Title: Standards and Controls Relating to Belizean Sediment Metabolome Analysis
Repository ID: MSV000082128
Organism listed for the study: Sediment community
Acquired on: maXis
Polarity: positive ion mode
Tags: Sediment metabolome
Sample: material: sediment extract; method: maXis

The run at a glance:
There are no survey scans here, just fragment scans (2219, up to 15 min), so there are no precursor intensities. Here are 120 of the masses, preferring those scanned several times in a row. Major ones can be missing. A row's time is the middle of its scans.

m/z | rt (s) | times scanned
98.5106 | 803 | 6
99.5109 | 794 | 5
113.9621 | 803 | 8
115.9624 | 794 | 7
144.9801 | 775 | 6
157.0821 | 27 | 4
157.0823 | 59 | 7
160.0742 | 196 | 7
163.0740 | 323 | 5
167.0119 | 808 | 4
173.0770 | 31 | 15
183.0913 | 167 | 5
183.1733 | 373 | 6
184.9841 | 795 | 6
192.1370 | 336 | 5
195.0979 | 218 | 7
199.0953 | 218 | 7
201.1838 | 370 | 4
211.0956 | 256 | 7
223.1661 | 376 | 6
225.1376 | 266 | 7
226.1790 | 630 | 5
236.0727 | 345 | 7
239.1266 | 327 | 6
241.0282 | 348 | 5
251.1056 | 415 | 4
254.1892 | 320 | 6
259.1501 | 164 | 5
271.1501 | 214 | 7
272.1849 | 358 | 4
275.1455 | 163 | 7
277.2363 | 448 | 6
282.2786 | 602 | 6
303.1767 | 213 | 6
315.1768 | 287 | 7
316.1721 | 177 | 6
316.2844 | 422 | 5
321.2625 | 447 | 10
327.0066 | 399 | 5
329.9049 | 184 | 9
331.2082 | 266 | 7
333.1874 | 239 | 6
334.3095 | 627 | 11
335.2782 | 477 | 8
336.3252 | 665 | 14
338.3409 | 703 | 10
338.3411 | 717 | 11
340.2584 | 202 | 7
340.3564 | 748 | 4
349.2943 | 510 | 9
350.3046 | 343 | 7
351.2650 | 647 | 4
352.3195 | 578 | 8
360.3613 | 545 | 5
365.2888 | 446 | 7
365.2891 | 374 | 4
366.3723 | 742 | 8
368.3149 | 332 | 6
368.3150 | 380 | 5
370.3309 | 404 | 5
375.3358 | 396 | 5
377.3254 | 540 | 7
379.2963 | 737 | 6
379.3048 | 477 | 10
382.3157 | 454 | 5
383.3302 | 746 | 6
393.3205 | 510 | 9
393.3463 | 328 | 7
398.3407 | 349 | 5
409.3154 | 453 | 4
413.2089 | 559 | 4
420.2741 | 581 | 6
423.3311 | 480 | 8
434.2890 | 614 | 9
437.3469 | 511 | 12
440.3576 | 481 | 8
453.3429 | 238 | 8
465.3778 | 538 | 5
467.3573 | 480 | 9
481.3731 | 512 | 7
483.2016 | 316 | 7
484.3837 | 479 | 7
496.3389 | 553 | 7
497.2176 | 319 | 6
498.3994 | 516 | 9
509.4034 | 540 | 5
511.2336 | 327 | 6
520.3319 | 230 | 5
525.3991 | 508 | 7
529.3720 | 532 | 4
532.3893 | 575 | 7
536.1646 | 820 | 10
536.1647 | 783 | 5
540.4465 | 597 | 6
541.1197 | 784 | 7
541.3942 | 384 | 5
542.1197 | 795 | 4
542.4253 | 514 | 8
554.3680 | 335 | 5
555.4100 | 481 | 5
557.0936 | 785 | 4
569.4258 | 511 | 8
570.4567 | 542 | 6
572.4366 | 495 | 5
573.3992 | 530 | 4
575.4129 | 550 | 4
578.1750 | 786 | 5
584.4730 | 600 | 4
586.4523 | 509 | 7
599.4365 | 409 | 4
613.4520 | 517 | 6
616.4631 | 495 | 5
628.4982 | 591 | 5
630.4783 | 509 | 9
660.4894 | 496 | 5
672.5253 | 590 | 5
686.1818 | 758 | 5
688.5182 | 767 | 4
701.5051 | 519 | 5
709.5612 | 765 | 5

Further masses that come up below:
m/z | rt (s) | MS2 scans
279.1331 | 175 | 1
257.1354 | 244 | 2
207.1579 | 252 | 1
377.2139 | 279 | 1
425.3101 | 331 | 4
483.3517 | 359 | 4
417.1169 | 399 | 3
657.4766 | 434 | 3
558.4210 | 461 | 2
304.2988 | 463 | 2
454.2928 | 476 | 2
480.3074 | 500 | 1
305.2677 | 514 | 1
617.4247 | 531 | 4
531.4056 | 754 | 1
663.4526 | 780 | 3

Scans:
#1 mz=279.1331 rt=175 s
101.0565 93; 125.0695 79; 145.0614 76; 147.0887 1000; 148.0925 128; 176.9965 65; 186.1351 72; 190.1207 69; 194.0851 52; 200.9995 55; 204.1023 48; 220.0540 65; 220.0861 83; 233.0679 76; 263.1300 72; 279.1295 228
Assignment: [M+H]+ of C14H18N2O4, probably alpha-ribazole, Cc1cc2ncn(C3OC(CO)C(O)C3O)c2cc1C.
Annotated peaks: 125.0695 = C6H9N2O+; 190.1207 = C12H16NO+ (loss of C2H3NO3); 279.1295 = C14H19N2O4+ (precursor)
Candidates for C14H18N2O4 [M+H]+, with the chance of each: alpha-ribazole, Cc1cc2ncn(C3OC(CO)C(O)C3O)c2cc1C: 0.74; not listed: 0.26

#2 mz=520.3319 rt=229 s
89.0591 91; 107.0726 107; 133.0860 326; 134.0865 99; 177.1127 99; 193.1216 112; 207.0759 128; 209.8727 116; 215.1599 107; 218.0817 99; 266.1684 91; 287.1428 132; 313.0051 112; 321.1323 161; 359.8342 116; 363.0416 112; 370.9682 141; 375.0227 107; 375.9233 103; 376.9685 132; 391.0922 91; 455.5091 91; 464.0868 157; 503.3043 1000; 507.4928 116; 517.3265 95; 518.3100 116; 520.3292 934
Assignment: [M+NH4]+ of C22H46O12, probably undecaethylene glycol, OCCOCCOCCOCCOCCOCCOCCOCCOCCOCCOCCO.

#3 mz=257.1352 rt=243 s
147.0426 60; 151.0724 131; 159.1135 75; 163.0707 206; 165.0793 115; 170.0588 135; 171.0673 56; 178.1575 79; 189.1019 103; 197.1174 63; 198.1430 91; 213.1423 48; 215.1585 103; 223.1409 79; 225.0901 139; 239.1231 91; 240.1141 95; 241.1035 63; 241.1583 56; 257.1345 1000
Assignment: [M+H]+ of C9H16N6O3, probably Decarbamoylsaxitoxin, NC1=NC23C(N1)C(CO)N=C(N)N2CCC3(O)O.

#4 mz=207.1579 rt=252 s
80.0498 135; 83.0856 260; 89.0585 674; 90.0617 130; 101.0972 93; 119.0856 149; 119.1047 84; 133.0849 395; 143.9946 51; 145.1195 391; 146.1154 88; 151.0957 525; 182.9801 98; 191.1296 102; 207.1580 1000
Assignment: [M+H]+ of C10H22O4; a weak lead is Triethylene glycol monobutyl ether, CCCCOCCOCCOCCO or something close to it.
Annotated peaks: 83.0856 = C6H11+; 89.0585 = C4H9O2+; 119.0856 = C9H11+; 133.0849 = C6H13O3+ (loss of C4H10O); 151.0957 = C6H15O4+ (loss of C4H8); 207.1580 = C10H23O4+ (precursor)
Candidates for C10H22O4 [M+H]+, with the chance of each: Triethylene glycol monobutyl ether, CCCCOCCOCCOCCO: 0.33; not listed: 0.67

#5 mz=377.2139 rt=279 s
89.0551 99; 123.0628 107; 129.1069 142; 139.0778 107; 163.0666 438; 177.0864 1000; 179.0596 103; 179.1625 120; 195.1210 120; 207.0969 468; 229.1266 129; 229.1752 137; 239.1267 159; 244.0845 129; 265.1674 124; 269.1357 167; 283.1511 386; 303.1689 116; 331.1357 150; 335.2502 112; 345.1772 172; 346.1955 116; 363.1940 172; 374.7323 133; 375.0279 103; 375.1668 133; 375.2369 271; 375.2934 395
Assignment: [M+H]+ of C14H28N6O6, probably COCN(CO)c1nc(N(COC)COC)nc(N(COC)COC)n1.

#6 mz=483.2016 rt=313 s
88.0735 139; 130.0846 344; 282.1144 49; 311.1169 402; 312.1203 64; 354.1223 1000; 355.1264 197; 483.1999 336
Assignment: C28H26N4O4, [M+H]+: 7-Hydroxystaurosporine or an isomer (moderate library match). CNC1CC2OC(C)(C1OC)n1c3ccccc3c3c4c(c5c6ccccc6n2c5c31)C(=O)NC4O. (Organoheterocyclic compounds / Indoles and derivatives).
Annotated peaks: 130.0846 = C6H12NO2+; 311.1169 = C21H15N2O+; 483.1999 = C28H27N4O4+ (precursor)

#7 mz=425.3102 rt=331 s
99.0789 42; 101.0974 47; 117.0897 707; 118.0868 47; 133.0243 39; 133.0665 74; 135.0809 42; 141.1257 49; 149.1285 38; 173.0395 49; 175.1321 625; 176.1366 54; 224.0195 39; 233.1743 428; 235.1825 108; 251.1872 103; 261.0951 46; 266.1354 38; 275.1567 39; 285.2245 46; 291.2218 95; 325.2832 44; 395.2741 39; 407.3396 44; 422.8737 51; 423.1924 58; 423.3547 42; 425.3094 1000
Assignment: [M+H]+ of C21H44O8, probably PPG (7), CC(O)COC(C)COC(C)COC(C)COC(C)COC(C)COC(C)CO. Likely class: Organooxygen compounds.
Annotated peaks: 99.0789 = C6H11O+; 117.0897 = C6H13O2+; 141.1257 = C9H17O+; 175.1321 = C9H19O3+; 425.3094 = C21H45O8+ (precursor)
Candidates for C21H44O8 [M+H]+, with the chance of each: PPG (7), CC(O)COC(C)COC(C)COC(C)COC(C)COC(C)COC(C)CO: 0.85; not listed: 0.15

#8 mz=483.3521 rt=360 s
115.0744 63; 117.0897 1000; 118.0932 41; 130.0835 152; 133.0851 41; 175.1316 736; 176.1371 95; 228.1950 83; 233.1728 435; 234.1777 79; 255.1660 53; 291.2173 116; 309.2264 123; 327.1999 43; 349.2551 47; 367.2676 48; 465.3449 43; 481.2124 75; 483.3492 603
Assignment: Tentatively PPG (8), CC(O)COC(C)COC(C)COC(C)COC(C)COC(C)COC(C)COC(C)CO (C24H50O9, [M+H]+). Likely class: Organooxygen compounds.
Annotated peaks: 115.0744 = C6H11O2+; 117.0897 = C6H13O2+; 133.0851 = C6H13O3+; 175.1316 = C9H19O3+; 233.1728 = C12H25O4+; 327.1999 = C14H31O8+; 349.2551 = C18H37O6+; 367.2676 = C18H39O7+; 483.3492 = C24H51O9+ (precursor)
Candidates for C24H50O9 [M+H]+, with the chance of each: PPG (8), CC(O)COC(C)COC(C)COC(C)COC(C)COC(C)COC(C)COC(C)CO: 0.57; CC(O)COC(C)COC(C)COC(C)COCC(C)OCC(C)OCC(C)OCC(C)O: 0.06; OCCCOCCCOCCCOCCCOCCCOCCCOCCCOCCCO: 0.06; not listed: 0.31

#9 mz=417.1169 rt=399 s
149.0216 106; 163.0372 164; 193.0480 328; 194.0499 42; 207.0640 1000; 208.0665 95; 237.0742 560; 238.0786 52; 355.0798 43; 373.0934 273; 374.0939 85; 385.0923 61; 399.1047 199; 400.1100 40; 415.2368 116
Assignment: Tentatively COC(=O)c1ccc(C(=O)OCCOC(=O)c2ccc(C(=O)OCCO)cc2)cc1 (C21H20O9, [M+H]+).
Annotated peaks: 149.0216 = C8H5O3+; 163.0372 = C9H7O3+; 193.0480 = C10H9O4+; 207.0640 = C11H11O4+; 237.0742 = C12H13O5+; 355.0798 = C19H15O7+ (loss of C2H6O2); 399.1047 = C21H19O8+ (loss of H2O)
Candidates for C21H20O9 [M+H]+, with the chance of each: COC(=O)c1ccc(C(=O)OCCOC(=O)c2ccc(C(=O)OCCO)cc2)cc1: 0.62; not listed: 0.38

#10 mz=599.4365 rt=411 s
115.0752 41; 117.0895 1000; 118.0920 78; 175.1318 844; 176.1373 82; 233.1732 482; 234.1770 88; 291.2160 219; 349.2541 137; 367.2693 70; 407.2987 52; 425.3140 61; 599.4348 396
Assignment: PPG (10), CC(O)COC(C)COC(C)COC(C)COC(C)COC(C)COC(C)COC(C)COC(C)COC(C)CO or a close isomer (C30H62O11, [M+H]+). Likely class: Organooxygen compounds.
Annotated peaks: 115.0752 = C6H11O2+; 117.0895 = C6H13O2+; 175.1318 = C9H19O3+; 233.1732 = C12H25O4+; 407.2987 = C21H43O7+; 599.4348 = C30H63O11+ (precursor)
Candidates for C30H62O11 [M+H]+, with the chance of each: PPG (10), CC(O)COC(C)COC(C)COC(C)COC(C)COC(C)COC(C)COC(C)COC(C)COC(C)CO: 0.43; CC(O)COC(C)COC(C)COC(C)COC(C)COCC(C)OCC(C)OCC(C)OCC(C)OCC(C)O: 0.13; not listed: 0.44

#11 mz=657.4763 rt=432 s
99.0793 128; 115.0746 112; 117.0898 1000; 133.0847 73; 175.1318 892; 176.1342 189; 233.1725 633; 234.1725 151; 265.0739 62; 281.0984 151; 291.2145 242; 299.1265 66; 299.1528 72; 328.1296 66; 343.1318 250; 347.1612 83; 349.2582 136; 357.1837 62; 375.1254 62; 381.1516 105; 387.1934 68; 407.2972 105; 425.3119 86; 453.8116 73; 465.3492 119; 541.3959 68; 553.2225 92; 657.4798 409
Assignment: [M+H]+ of C33H68O12, probably PPG (11), CC(O)COC(C)COC(C)COC(C)COC(C)COC(C)COC(C)COC(C)COC(C)COC(C)COC(C)CO. Likely class: Organooxygen compounds.
Annotated peaks: 99.0793 = C6H11O+; 115.0746 = C6H11O2+; 117.0898 = C6H13O2+; 133.0847 = C6H13O3+; 175.1318 = C9H19O3+; 233.1725 = C12H25O4+; 291.2145 = C15H31O5+; 407.2972 = C21H43O7+; 657.4798 = C33H69O12+ (precursor)
Candidates for C33H68O12 [M+H]+, with the chance of each: PPG (11), CC(O)COC(C)COC(C)COC(C)COC(C)COC(C)COC(C)COC(C)COC(C)COC(C)COC(C)CO: 0.85; not listed: 0.15

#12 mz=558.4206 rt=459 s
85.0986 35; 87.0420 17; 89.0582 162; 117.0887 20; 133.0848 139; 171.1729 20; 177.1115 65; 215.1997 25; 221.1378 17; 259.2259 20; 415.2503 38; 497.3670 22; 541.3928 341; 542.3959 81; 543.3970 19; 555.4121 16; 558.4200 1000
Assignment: Tentatively CCCCCCCCCOCCOCCOCCOCCOCCOCCOCCOCCOCCO (C27H56O10, [M+NH4]+). Likely class: Organooxygen compounds.
Annotated peaks: 89.0582 = C4H9O2+; 133.0848 = C6H13O3+; 171.1729 = C11H23O+; 177.1115 = C8H17O4+; 215.1997 = C13H27O2+; 259.2259 = C15H31O3+; 415.2503 = C18H39O10+; 497.3670 = C25H53O9+ (loss of C2H7NO); 541.3928 = C27H57O10+ (loss of NH3); 558.4200 = C27H60NO10+ (precursor)
Candidates for C27H56O10 [M+NH4]+, with the chance of each: CCCCCCCCCOCCOCCOCCOCCOCCOCCOCCOCCOCCO: 0.53; not listed: 0.47

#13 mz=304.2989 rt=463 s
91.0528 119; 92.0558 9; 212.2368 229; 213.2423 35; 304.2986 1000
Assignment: Benzododecinium, CCCCCCCCCCCC[N+](C)(C)Cc1ccccc1 or a close isomer (C21H38N, [M]+).

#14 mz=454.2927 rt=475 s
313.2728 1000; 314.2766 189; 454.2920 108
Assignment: lysophosphatidylethanolamine; LPE 16:0; C21H44NO7P; [M+H]+.
Annotated peaks: 313.2728 = C19H37O3+; 454.2920 = C21H45NO7P+ (precursor)

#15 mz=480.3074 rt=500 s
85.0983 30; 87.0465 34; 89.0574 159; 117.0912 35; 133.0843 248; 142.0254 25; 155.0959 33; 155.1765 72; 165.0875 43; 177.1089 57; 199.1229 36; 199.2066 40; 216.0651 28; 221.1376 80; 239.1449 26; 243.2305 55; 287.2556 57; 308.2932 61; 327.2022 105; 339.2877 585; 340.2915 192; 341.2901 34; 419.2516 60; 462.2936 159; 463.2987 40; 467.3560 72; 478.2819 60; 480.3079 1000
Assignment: Lipid: LPE 18:1 (C23H46NO7P, [M+H]+). The chain is known only by its carbons and double bonds.
Annotated peaks: 117.0912 = C6H13O2+; 133.0843 = C6H13O3+; 142.0254 = C2H9NO4P+; 243.2305 = C15H31O2+; 287.2556 = C17H35O3+; 308.2932 = C20H38NO+; 339.2877 = C21H39O3+; 419.2516 = C21H40O6P+ (loss of C2H7NO); 462.2936 = C23H45NO6P+ (loss of H2O); 480.3079 = C23H47NO7P+ (precursor)

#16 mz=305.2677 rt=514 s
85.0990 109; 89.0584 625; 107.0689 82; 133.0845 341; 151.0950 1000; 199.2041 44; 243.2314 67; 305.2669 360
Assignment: [M+H]+ of C17H36O4; a weak lead is 2-[2-(2-undecoxyethoxy)ethoxy]ethanol, CCCCCCCCCCCOCCOCCOCCO or something close to it. Likely class: Organooxygen compounds.
Annotated peaks: 107.0689 = C4H11O3+; 151.0950 = C6H15O4+; 199.2041 = C13H27O+; 305.2669 = C17H37O4+ (precursor)

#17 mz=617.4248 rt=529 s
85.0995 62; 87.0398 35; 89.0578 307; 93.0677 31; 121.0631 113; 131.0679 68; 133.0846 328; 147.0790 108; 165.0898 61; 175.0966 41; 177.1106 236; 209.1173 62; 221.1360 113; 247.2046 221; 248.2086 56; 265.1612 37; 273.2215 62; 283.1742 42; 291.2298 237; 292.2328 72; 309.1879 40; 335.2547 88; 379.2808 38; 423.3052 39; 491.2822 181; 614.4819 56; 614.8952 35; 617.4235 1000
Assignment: Likely Nonoxynol-9, CCCCCCCCCc1ccc(OCCOCCOCCOCCOCCOCCOCCOCCOCCO)cc1 or a close isomer (C33H60O10, [M+H]+).
Annotated peaks: 121.0631 = C8H9O+; 133.0846 = C6H13O3+; 147.0790 = C10H11O+; 165.0898 = C10H13O2+; 177.1106 = C8H17O4+; 221.1360 = C10H21O5+; 247.2046 = C17H27O+; 283.1742 = C12H27O7+; 291.2298 = C19H31O2+; 309.1879 = C14H29O7+; 335.2547 = C21H35O3+; 379.2808 = C23H39O4+; 491.2822 = C24H43O10+; 617.4235 = C33H61O10+ (precursor)
Candidates for C33H60O10 [M+H]+, with the chance of each: Nonoxynol-9, CCCCCCCCCc1ccc(OCCOCCOCCOCCOCCOCCOCCOCCOCCO)cc1: 0.37; CCC(C)CC(C)(CC)c1ccc(OCCOCCOCCOCCOCCOCCOCCOCCOCCO)cc1: 0.13; CCC(C)CCC(CC)c1ccc(OCCOCCOCCOCCOCCOCCOCCOCCOCCO)cc1: 0.09; CCCCCCC(C)(C)c1ccc(OCCOCCOCCOCCOCCOCCOCCOCCOCCO)cc1: 0.06; not listed: 0.35

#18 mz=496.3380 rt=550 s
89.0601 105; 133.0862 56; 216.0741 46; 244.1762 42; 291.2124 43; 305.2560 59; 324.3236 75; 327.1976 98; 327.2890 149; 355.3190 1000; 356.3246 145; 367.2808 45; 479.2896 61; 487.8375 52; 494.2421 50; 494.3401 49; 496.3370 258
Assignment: Fragments are those of a lysophosphatidylethanolamine. Mass fits LPE 19:0, C24H50NO7P, as [M+H]+.
Annotated peaks: 324.3236 = C21H42NO+; 327.2890 = C23H37N+•; 355.3190 = C22H43O3+; 367.2808 = C22H39O4+; 496.3370 = C24H51NO7P+ (precursor)

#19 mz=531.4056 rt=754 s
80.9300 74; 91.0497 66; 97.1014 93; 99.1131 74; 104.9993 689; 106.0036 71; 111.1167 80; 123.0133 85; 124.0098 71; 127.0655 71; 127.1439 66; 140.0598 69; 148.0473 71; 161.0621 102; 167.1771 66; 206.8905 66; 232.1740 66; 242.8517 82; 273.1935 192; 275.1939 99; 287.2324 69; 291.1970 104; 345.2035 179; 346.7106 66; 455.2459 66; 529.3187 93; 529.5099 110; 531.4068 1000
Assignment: [M+H]+ of C30H58O5S; a weak lead is CCCCCCCCCCCCOC(=O)CCSCCC(=O)OCCCCCCC(O)CCCCC or something close to it.

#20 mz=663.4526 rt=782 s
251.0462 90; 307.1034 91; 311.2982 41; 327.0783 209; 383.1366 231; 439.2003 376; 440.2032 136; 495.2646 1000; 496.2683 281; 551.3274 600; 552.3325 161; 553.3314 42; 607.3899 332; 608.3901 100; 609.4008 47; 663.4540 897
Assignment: C42H63O4P, seen as [M+H]+. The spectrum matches Tris(2,4-di-tert-butylphenyl)phosphate, CC(C)(C)c1ccc(OP(=O)(Oc2ccc(C(C)(C)C)cc2C(C)(C)C)Oc2ccc(C(C)(C)C)cc2C(C)(C)C)c(C(C)(C)C)c1 (MSI level 2). Belongs to Organic phosphoric acids and derivatives.
Annotated peaks: 383.1366 = C22H24O4P+; 439.2003 = C26H32O4P+; 495.2646 = C30H40O4P+; 609.4008 = C38H58O4P+ (loss of C4H6); 663.4540 = C42H64O4P+ (precursor)

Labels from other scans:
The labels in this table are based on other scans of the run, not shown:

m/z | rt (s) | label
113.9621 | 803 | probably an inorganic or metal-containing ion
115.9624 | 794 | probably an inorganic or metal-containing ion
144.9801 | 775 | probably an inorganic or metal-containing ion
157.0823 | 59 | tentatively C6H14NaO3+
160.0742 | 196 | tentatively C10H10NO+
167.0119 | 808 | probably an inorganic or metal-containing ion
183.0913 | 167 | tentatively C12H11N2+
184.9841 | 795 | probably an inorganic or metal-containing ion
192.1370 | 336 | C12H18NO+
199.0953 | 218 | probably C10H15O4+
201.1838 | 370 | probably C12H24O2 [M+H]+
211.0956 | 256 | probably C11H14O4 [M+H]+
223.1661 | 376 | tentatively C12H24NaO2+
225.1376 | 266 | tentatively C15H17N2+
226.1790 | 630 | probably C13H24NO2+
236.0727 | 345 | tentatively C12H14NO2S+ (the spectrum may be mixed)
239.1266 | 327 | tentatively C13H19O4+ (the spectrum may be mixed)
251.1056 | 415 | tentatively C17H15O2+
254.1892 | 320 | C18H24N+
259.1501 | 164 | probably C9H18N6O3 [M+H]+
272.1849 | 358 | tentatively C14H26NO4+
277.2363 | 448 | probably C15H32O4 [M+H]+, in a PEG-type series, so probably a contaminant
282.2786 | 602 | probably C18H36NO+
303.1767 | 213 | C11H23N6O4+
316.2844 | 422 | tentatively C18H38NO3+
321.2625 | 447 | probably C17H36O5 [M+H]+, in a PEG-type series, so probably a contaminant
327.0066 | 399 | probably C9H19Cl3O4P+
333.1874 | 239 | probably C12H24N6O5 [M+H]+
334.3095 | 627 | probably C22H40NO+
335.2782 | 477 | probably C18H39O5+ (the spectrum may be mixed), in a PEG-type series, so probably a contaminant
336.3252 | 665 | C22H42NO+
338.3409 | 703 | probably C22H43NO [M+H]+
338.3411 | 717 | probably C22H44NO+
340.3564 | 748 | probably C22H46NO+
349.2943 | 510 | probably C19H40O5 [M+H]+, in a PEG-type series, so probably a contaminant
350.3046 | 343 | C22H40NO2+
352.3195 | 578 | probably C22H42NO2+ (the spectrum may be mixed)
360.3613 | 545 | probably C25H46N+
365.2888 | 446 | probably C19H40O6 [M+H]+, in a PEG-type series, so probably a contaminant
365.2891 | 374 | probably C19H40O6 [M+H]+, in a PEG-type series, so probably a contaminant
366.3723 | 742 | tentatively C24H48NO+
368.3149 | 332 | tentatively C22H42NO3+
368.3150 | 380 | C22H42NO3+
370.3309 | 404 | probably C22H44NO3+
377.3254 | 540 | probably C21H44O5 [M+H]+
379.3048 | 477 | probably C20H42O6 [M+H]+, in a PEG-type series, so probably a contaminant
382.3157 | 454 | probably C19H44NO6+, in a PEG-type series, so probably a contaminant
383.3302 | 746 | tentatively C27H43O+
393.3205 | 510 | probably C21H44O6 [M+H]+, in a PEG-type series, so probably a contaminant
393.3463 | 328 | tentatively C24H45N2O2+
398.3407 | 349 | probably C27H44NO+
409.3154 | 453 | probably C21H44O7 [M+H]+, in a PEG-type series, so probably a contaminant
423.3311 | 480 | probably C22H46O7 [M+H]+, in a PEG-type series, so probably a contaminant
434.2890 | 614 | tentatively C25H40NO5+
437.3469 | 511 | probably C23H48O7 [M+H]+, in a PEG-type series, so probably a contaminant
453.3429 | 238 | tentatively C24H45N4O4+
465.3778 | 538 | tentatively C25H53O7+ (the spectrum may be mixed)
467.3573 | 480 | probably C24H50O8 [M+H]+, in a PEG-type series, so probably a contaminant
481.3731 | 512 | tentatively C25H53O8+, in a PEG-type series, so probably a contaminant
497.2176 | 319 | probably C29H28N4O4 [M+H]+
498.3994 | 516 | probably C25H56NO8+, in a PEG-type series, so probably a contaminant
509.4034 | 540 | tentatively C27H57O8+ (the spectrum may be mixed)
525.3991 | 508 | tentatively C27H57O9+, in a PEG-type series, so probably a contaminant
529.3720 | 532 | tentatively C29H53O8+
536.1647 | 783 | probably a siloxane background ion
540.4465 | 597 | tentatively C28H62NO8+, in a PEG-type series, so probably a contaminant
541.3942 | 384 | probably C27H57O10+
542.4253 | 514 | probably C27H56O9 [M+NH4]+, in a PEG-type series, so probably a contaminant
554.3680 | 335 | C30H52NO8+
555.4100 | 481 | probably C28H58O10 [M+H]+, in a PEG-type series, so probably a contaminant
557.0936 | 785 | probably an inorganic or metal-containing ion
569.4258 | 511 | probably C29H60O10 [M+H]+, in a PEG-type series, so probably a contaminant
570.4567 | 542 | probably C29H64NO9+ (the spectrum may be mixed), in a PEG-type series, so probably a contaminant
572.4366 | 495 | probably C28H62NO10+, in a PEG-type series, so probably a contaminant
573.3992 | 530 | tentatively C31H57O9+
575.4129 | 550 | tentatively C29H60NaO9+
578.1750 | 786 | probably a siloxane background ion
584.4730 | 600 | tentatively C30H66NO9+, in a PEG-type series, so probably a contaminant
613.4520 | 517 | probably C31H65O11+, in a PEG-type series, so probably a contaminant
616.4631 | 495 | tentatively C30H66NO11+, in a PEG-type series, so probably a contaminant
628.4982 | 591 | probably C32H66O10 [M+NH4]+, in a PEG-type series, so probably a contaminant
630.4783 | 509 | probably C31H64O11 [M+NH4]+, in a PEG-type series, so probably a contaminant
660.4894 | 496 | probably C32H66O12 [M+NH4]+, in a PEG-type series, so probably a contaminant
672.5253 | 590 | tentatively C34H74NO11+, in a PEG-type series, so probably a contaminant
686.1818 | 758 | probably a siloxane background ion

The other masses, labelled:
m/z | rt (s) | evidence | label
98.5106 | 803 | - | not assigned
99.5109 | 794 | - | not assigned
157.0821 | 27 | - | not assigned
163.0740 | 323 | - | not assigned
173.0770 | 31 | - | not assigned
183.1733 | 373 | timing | probably [M+H-H2O]+ of the molecule that gives 201.1838 (C12H24O2)
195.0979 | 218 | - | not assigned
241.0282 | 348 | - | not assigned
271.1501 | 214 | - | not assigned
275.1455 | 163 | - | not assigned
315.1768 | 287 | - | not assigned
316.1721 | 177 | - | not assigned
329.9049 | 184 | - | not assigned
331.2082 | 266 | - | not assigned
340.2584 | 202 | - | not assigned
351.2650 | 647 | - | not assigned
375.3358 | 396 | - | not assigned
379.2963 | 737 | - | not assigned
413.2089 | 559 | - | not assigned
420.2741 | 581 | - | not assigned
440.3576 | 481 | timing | probably [M+NH4]+ of the molecule that gives 423.3311 (C22H46O7), in a PEG-type series, so probably a contaminant
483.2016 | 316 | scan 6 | tentatively 7-Hydroxystaurosporine or an isomer, C28H26N4O4 [M+H]+
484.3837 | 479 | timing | probably [M+NH4]+ of the molecule that gives 467.3573 (C24H50O8), in a PEG-type series, so probably a contaminant
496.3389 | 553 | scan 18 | LPE 19:0, C24H50NO7P [M+H]+
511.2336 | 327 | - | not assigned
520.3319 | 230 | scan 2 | likely undecaethylene glycol, C22H46O12 [M+NH4]+, usually a lab contaminant
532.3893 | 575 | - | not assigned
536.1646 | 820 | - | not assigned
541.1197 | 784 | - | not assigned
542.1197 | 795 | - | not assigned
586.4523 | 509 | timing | probably [M+NH4]+ of the molecule that gives 569.4258 (C29H60O10), in a PEG-type series, so probably a contaminant
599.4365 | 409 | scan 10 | PPG (10) or an isomer, C30H62O11 [M+H]+, usually a lab contaminant
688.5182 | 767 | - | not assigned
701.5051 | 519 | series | probably an ethoxylated polymer, one of a series 44.026 Da apart in neutral mass
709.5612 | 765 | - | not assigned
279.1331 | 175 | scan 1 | likely alpha-ribazole, C14H18N2O4 [M+H]+
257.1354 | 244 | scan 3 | likely Decarbamoylsaxitoxin, C9H16N6O3 [M+H]+
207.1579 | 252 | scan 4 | tentatively Triethylene glycol monobutyl ether or an isomer, C10H22O4 [M+H]+, usually a lab contaminant
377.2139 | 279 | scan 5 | likely COCN(CO)c1nc(N(COC)COC)nc(N(COC)COC)n1, C14H28N6O6 [M+H]+, usually a lab contaminant
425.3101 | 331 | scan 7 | likely PPG (7), C21H44O8 [M+H]+, usually a lab contaminant
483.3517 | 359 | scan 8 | tentatively PPG (8), C24H50O9 [M+H]+, usually a lab contaminant
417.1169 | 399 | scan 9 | tentatively COC(=O)c1ccc(C(=O)OCCOC(=O)c2ccc(C(=O)OCCO)cc2)cc1, C21H20O9 [M+H]+, usually a lab contaminant
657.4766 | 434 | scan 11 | likely PPG (11), C33H68O12 [M+H]+, usually a lab contaminant
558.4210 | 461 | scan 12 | tentatively CCCCCCCCCOCCOCCOCCOCCOCCOCCOCCOCCOCCO, C27H56O10 [M+NH4]+, usually a lab contaminant
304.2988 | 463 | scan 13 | likely Benzododecinium or an isomer, C21H38N [M]+, usually a lab contaminant
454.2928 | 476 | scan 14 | LPE 16:0, C21H44NO7P [M+H]+
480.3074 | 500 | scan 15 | LPE 18:1, C23H46NO7P [M+H]+
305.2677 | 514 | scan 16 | tentatively 2-[2-(2-undecoxyethoxy)ethoxy]ethanol or an isomer, C17H36O4 [M+H]+, usually a lab contaminant
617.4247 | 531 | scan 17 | likely Nonoxynol-9 or an isomer, C33H60O10 [M+H]+, usually a lab contaminant
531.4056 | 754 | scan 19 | tentatively CCCCCCCCCCCCOC(=O)CCSCCC(=O)OCCCCCCC(O)CCCCC or an isomer, C30H58O5S [M+H]+, usually a lab contaminant
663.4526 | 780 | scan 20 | putatively Tris(2,4-di-tert-butylphenyl)phosphate, C42H63O4P [M+H]+, usually a lab contaminant

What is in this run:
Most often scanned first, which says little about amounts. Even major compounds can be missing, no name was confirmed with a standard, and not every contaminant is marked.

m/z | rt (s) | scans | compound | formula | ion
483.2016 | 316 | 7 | tentatively 7-Hydroxystaurosporine or an isomer | C28H26N4O4 | [M+H]+
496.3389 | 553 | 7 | LPE 19:0 | C24H50NO7P | [M+H]+
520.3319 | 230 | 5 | likely undecaethylene glycol, usually a lab contaminant | C22H46O12 | [M+NH4]+
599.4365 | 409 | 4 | PPG (10) or an isomer, usually a lab contaminant | C30H62O11 | [M+H]+
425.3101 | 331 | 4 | likely PPG (7), usually a lab contaminant | C21H44O8 | [M+H]+
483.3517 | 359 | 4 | tentatively PPG (8), usually a lab contaminant | C24H50O9 | [M+H]+
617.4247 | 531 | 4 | likely Nonoxynol-9 or an isomer, usually a lab contaminant | C33H60O10 | [M+H]+
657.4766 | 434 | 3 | likely PPG (11), usually a lab contaminant | C33H68O12 | [M+H]+
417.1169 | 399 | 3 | tentatively COC(=O)c1ccc(C(=O)OCCOC(=O)c2ccc(C(=O)OCCO)cc2)cc1, usually a lab contaminant | C21H20O9 | [M+H]+
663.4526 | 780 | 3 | putatively Tris(2,4-di-tert-butylphenyl)phosphate, usually a lab contaminant | C42H63O4P | [M+H]+
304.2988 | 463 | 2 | likely Benzododecinium or an isomer, usually a lab contaminant | C21H38N | [M]+
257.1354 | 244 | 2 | likely Decarbamoylsaxitoxin | C9H16N6O3 | [M+H]+
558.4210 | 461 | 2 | tentatively CCCCCCCCCOCCOCCOCCOCCOCCOCCOCCOCCOCCO, usually a lab contaminant | C27H56O10 | [M+NH4]+
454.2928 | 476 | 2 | LPE 16:0 | C21H44NO7P | [M+H]+
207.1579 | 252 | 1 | tentatively Triethylene glycol monobutyl ether or an isomer, usually a lab contaminant | C10H22O4 | [M+H]+
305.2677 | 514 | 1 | tentatively 2-[2-(2-undecoxyethoxy)ethoxy]ethanol or an isomer, usually a lab contaminant | C17H36O4 | [M+H]+
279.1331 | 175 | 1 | likely alpha-ribazole | C14H18N2O4 | [M+H]+
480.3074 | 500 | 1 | LPE 18:1 | C23H46NO7P | [M+H]+
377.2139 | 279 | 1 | likely COCN(CO)c1nc(N(COC)COC)nc(N(COC)COC)n1, usually a lab contaminant | C14H28N6O6 | [M+H]+
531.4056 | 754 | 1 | tentatively CCCCCCCCCCCCOC(=O)CCSCCC(=O)OCCCCCCC(O)CCCCC or an isomer, usually a lab contaminant | C30H58O5S | [M+H]+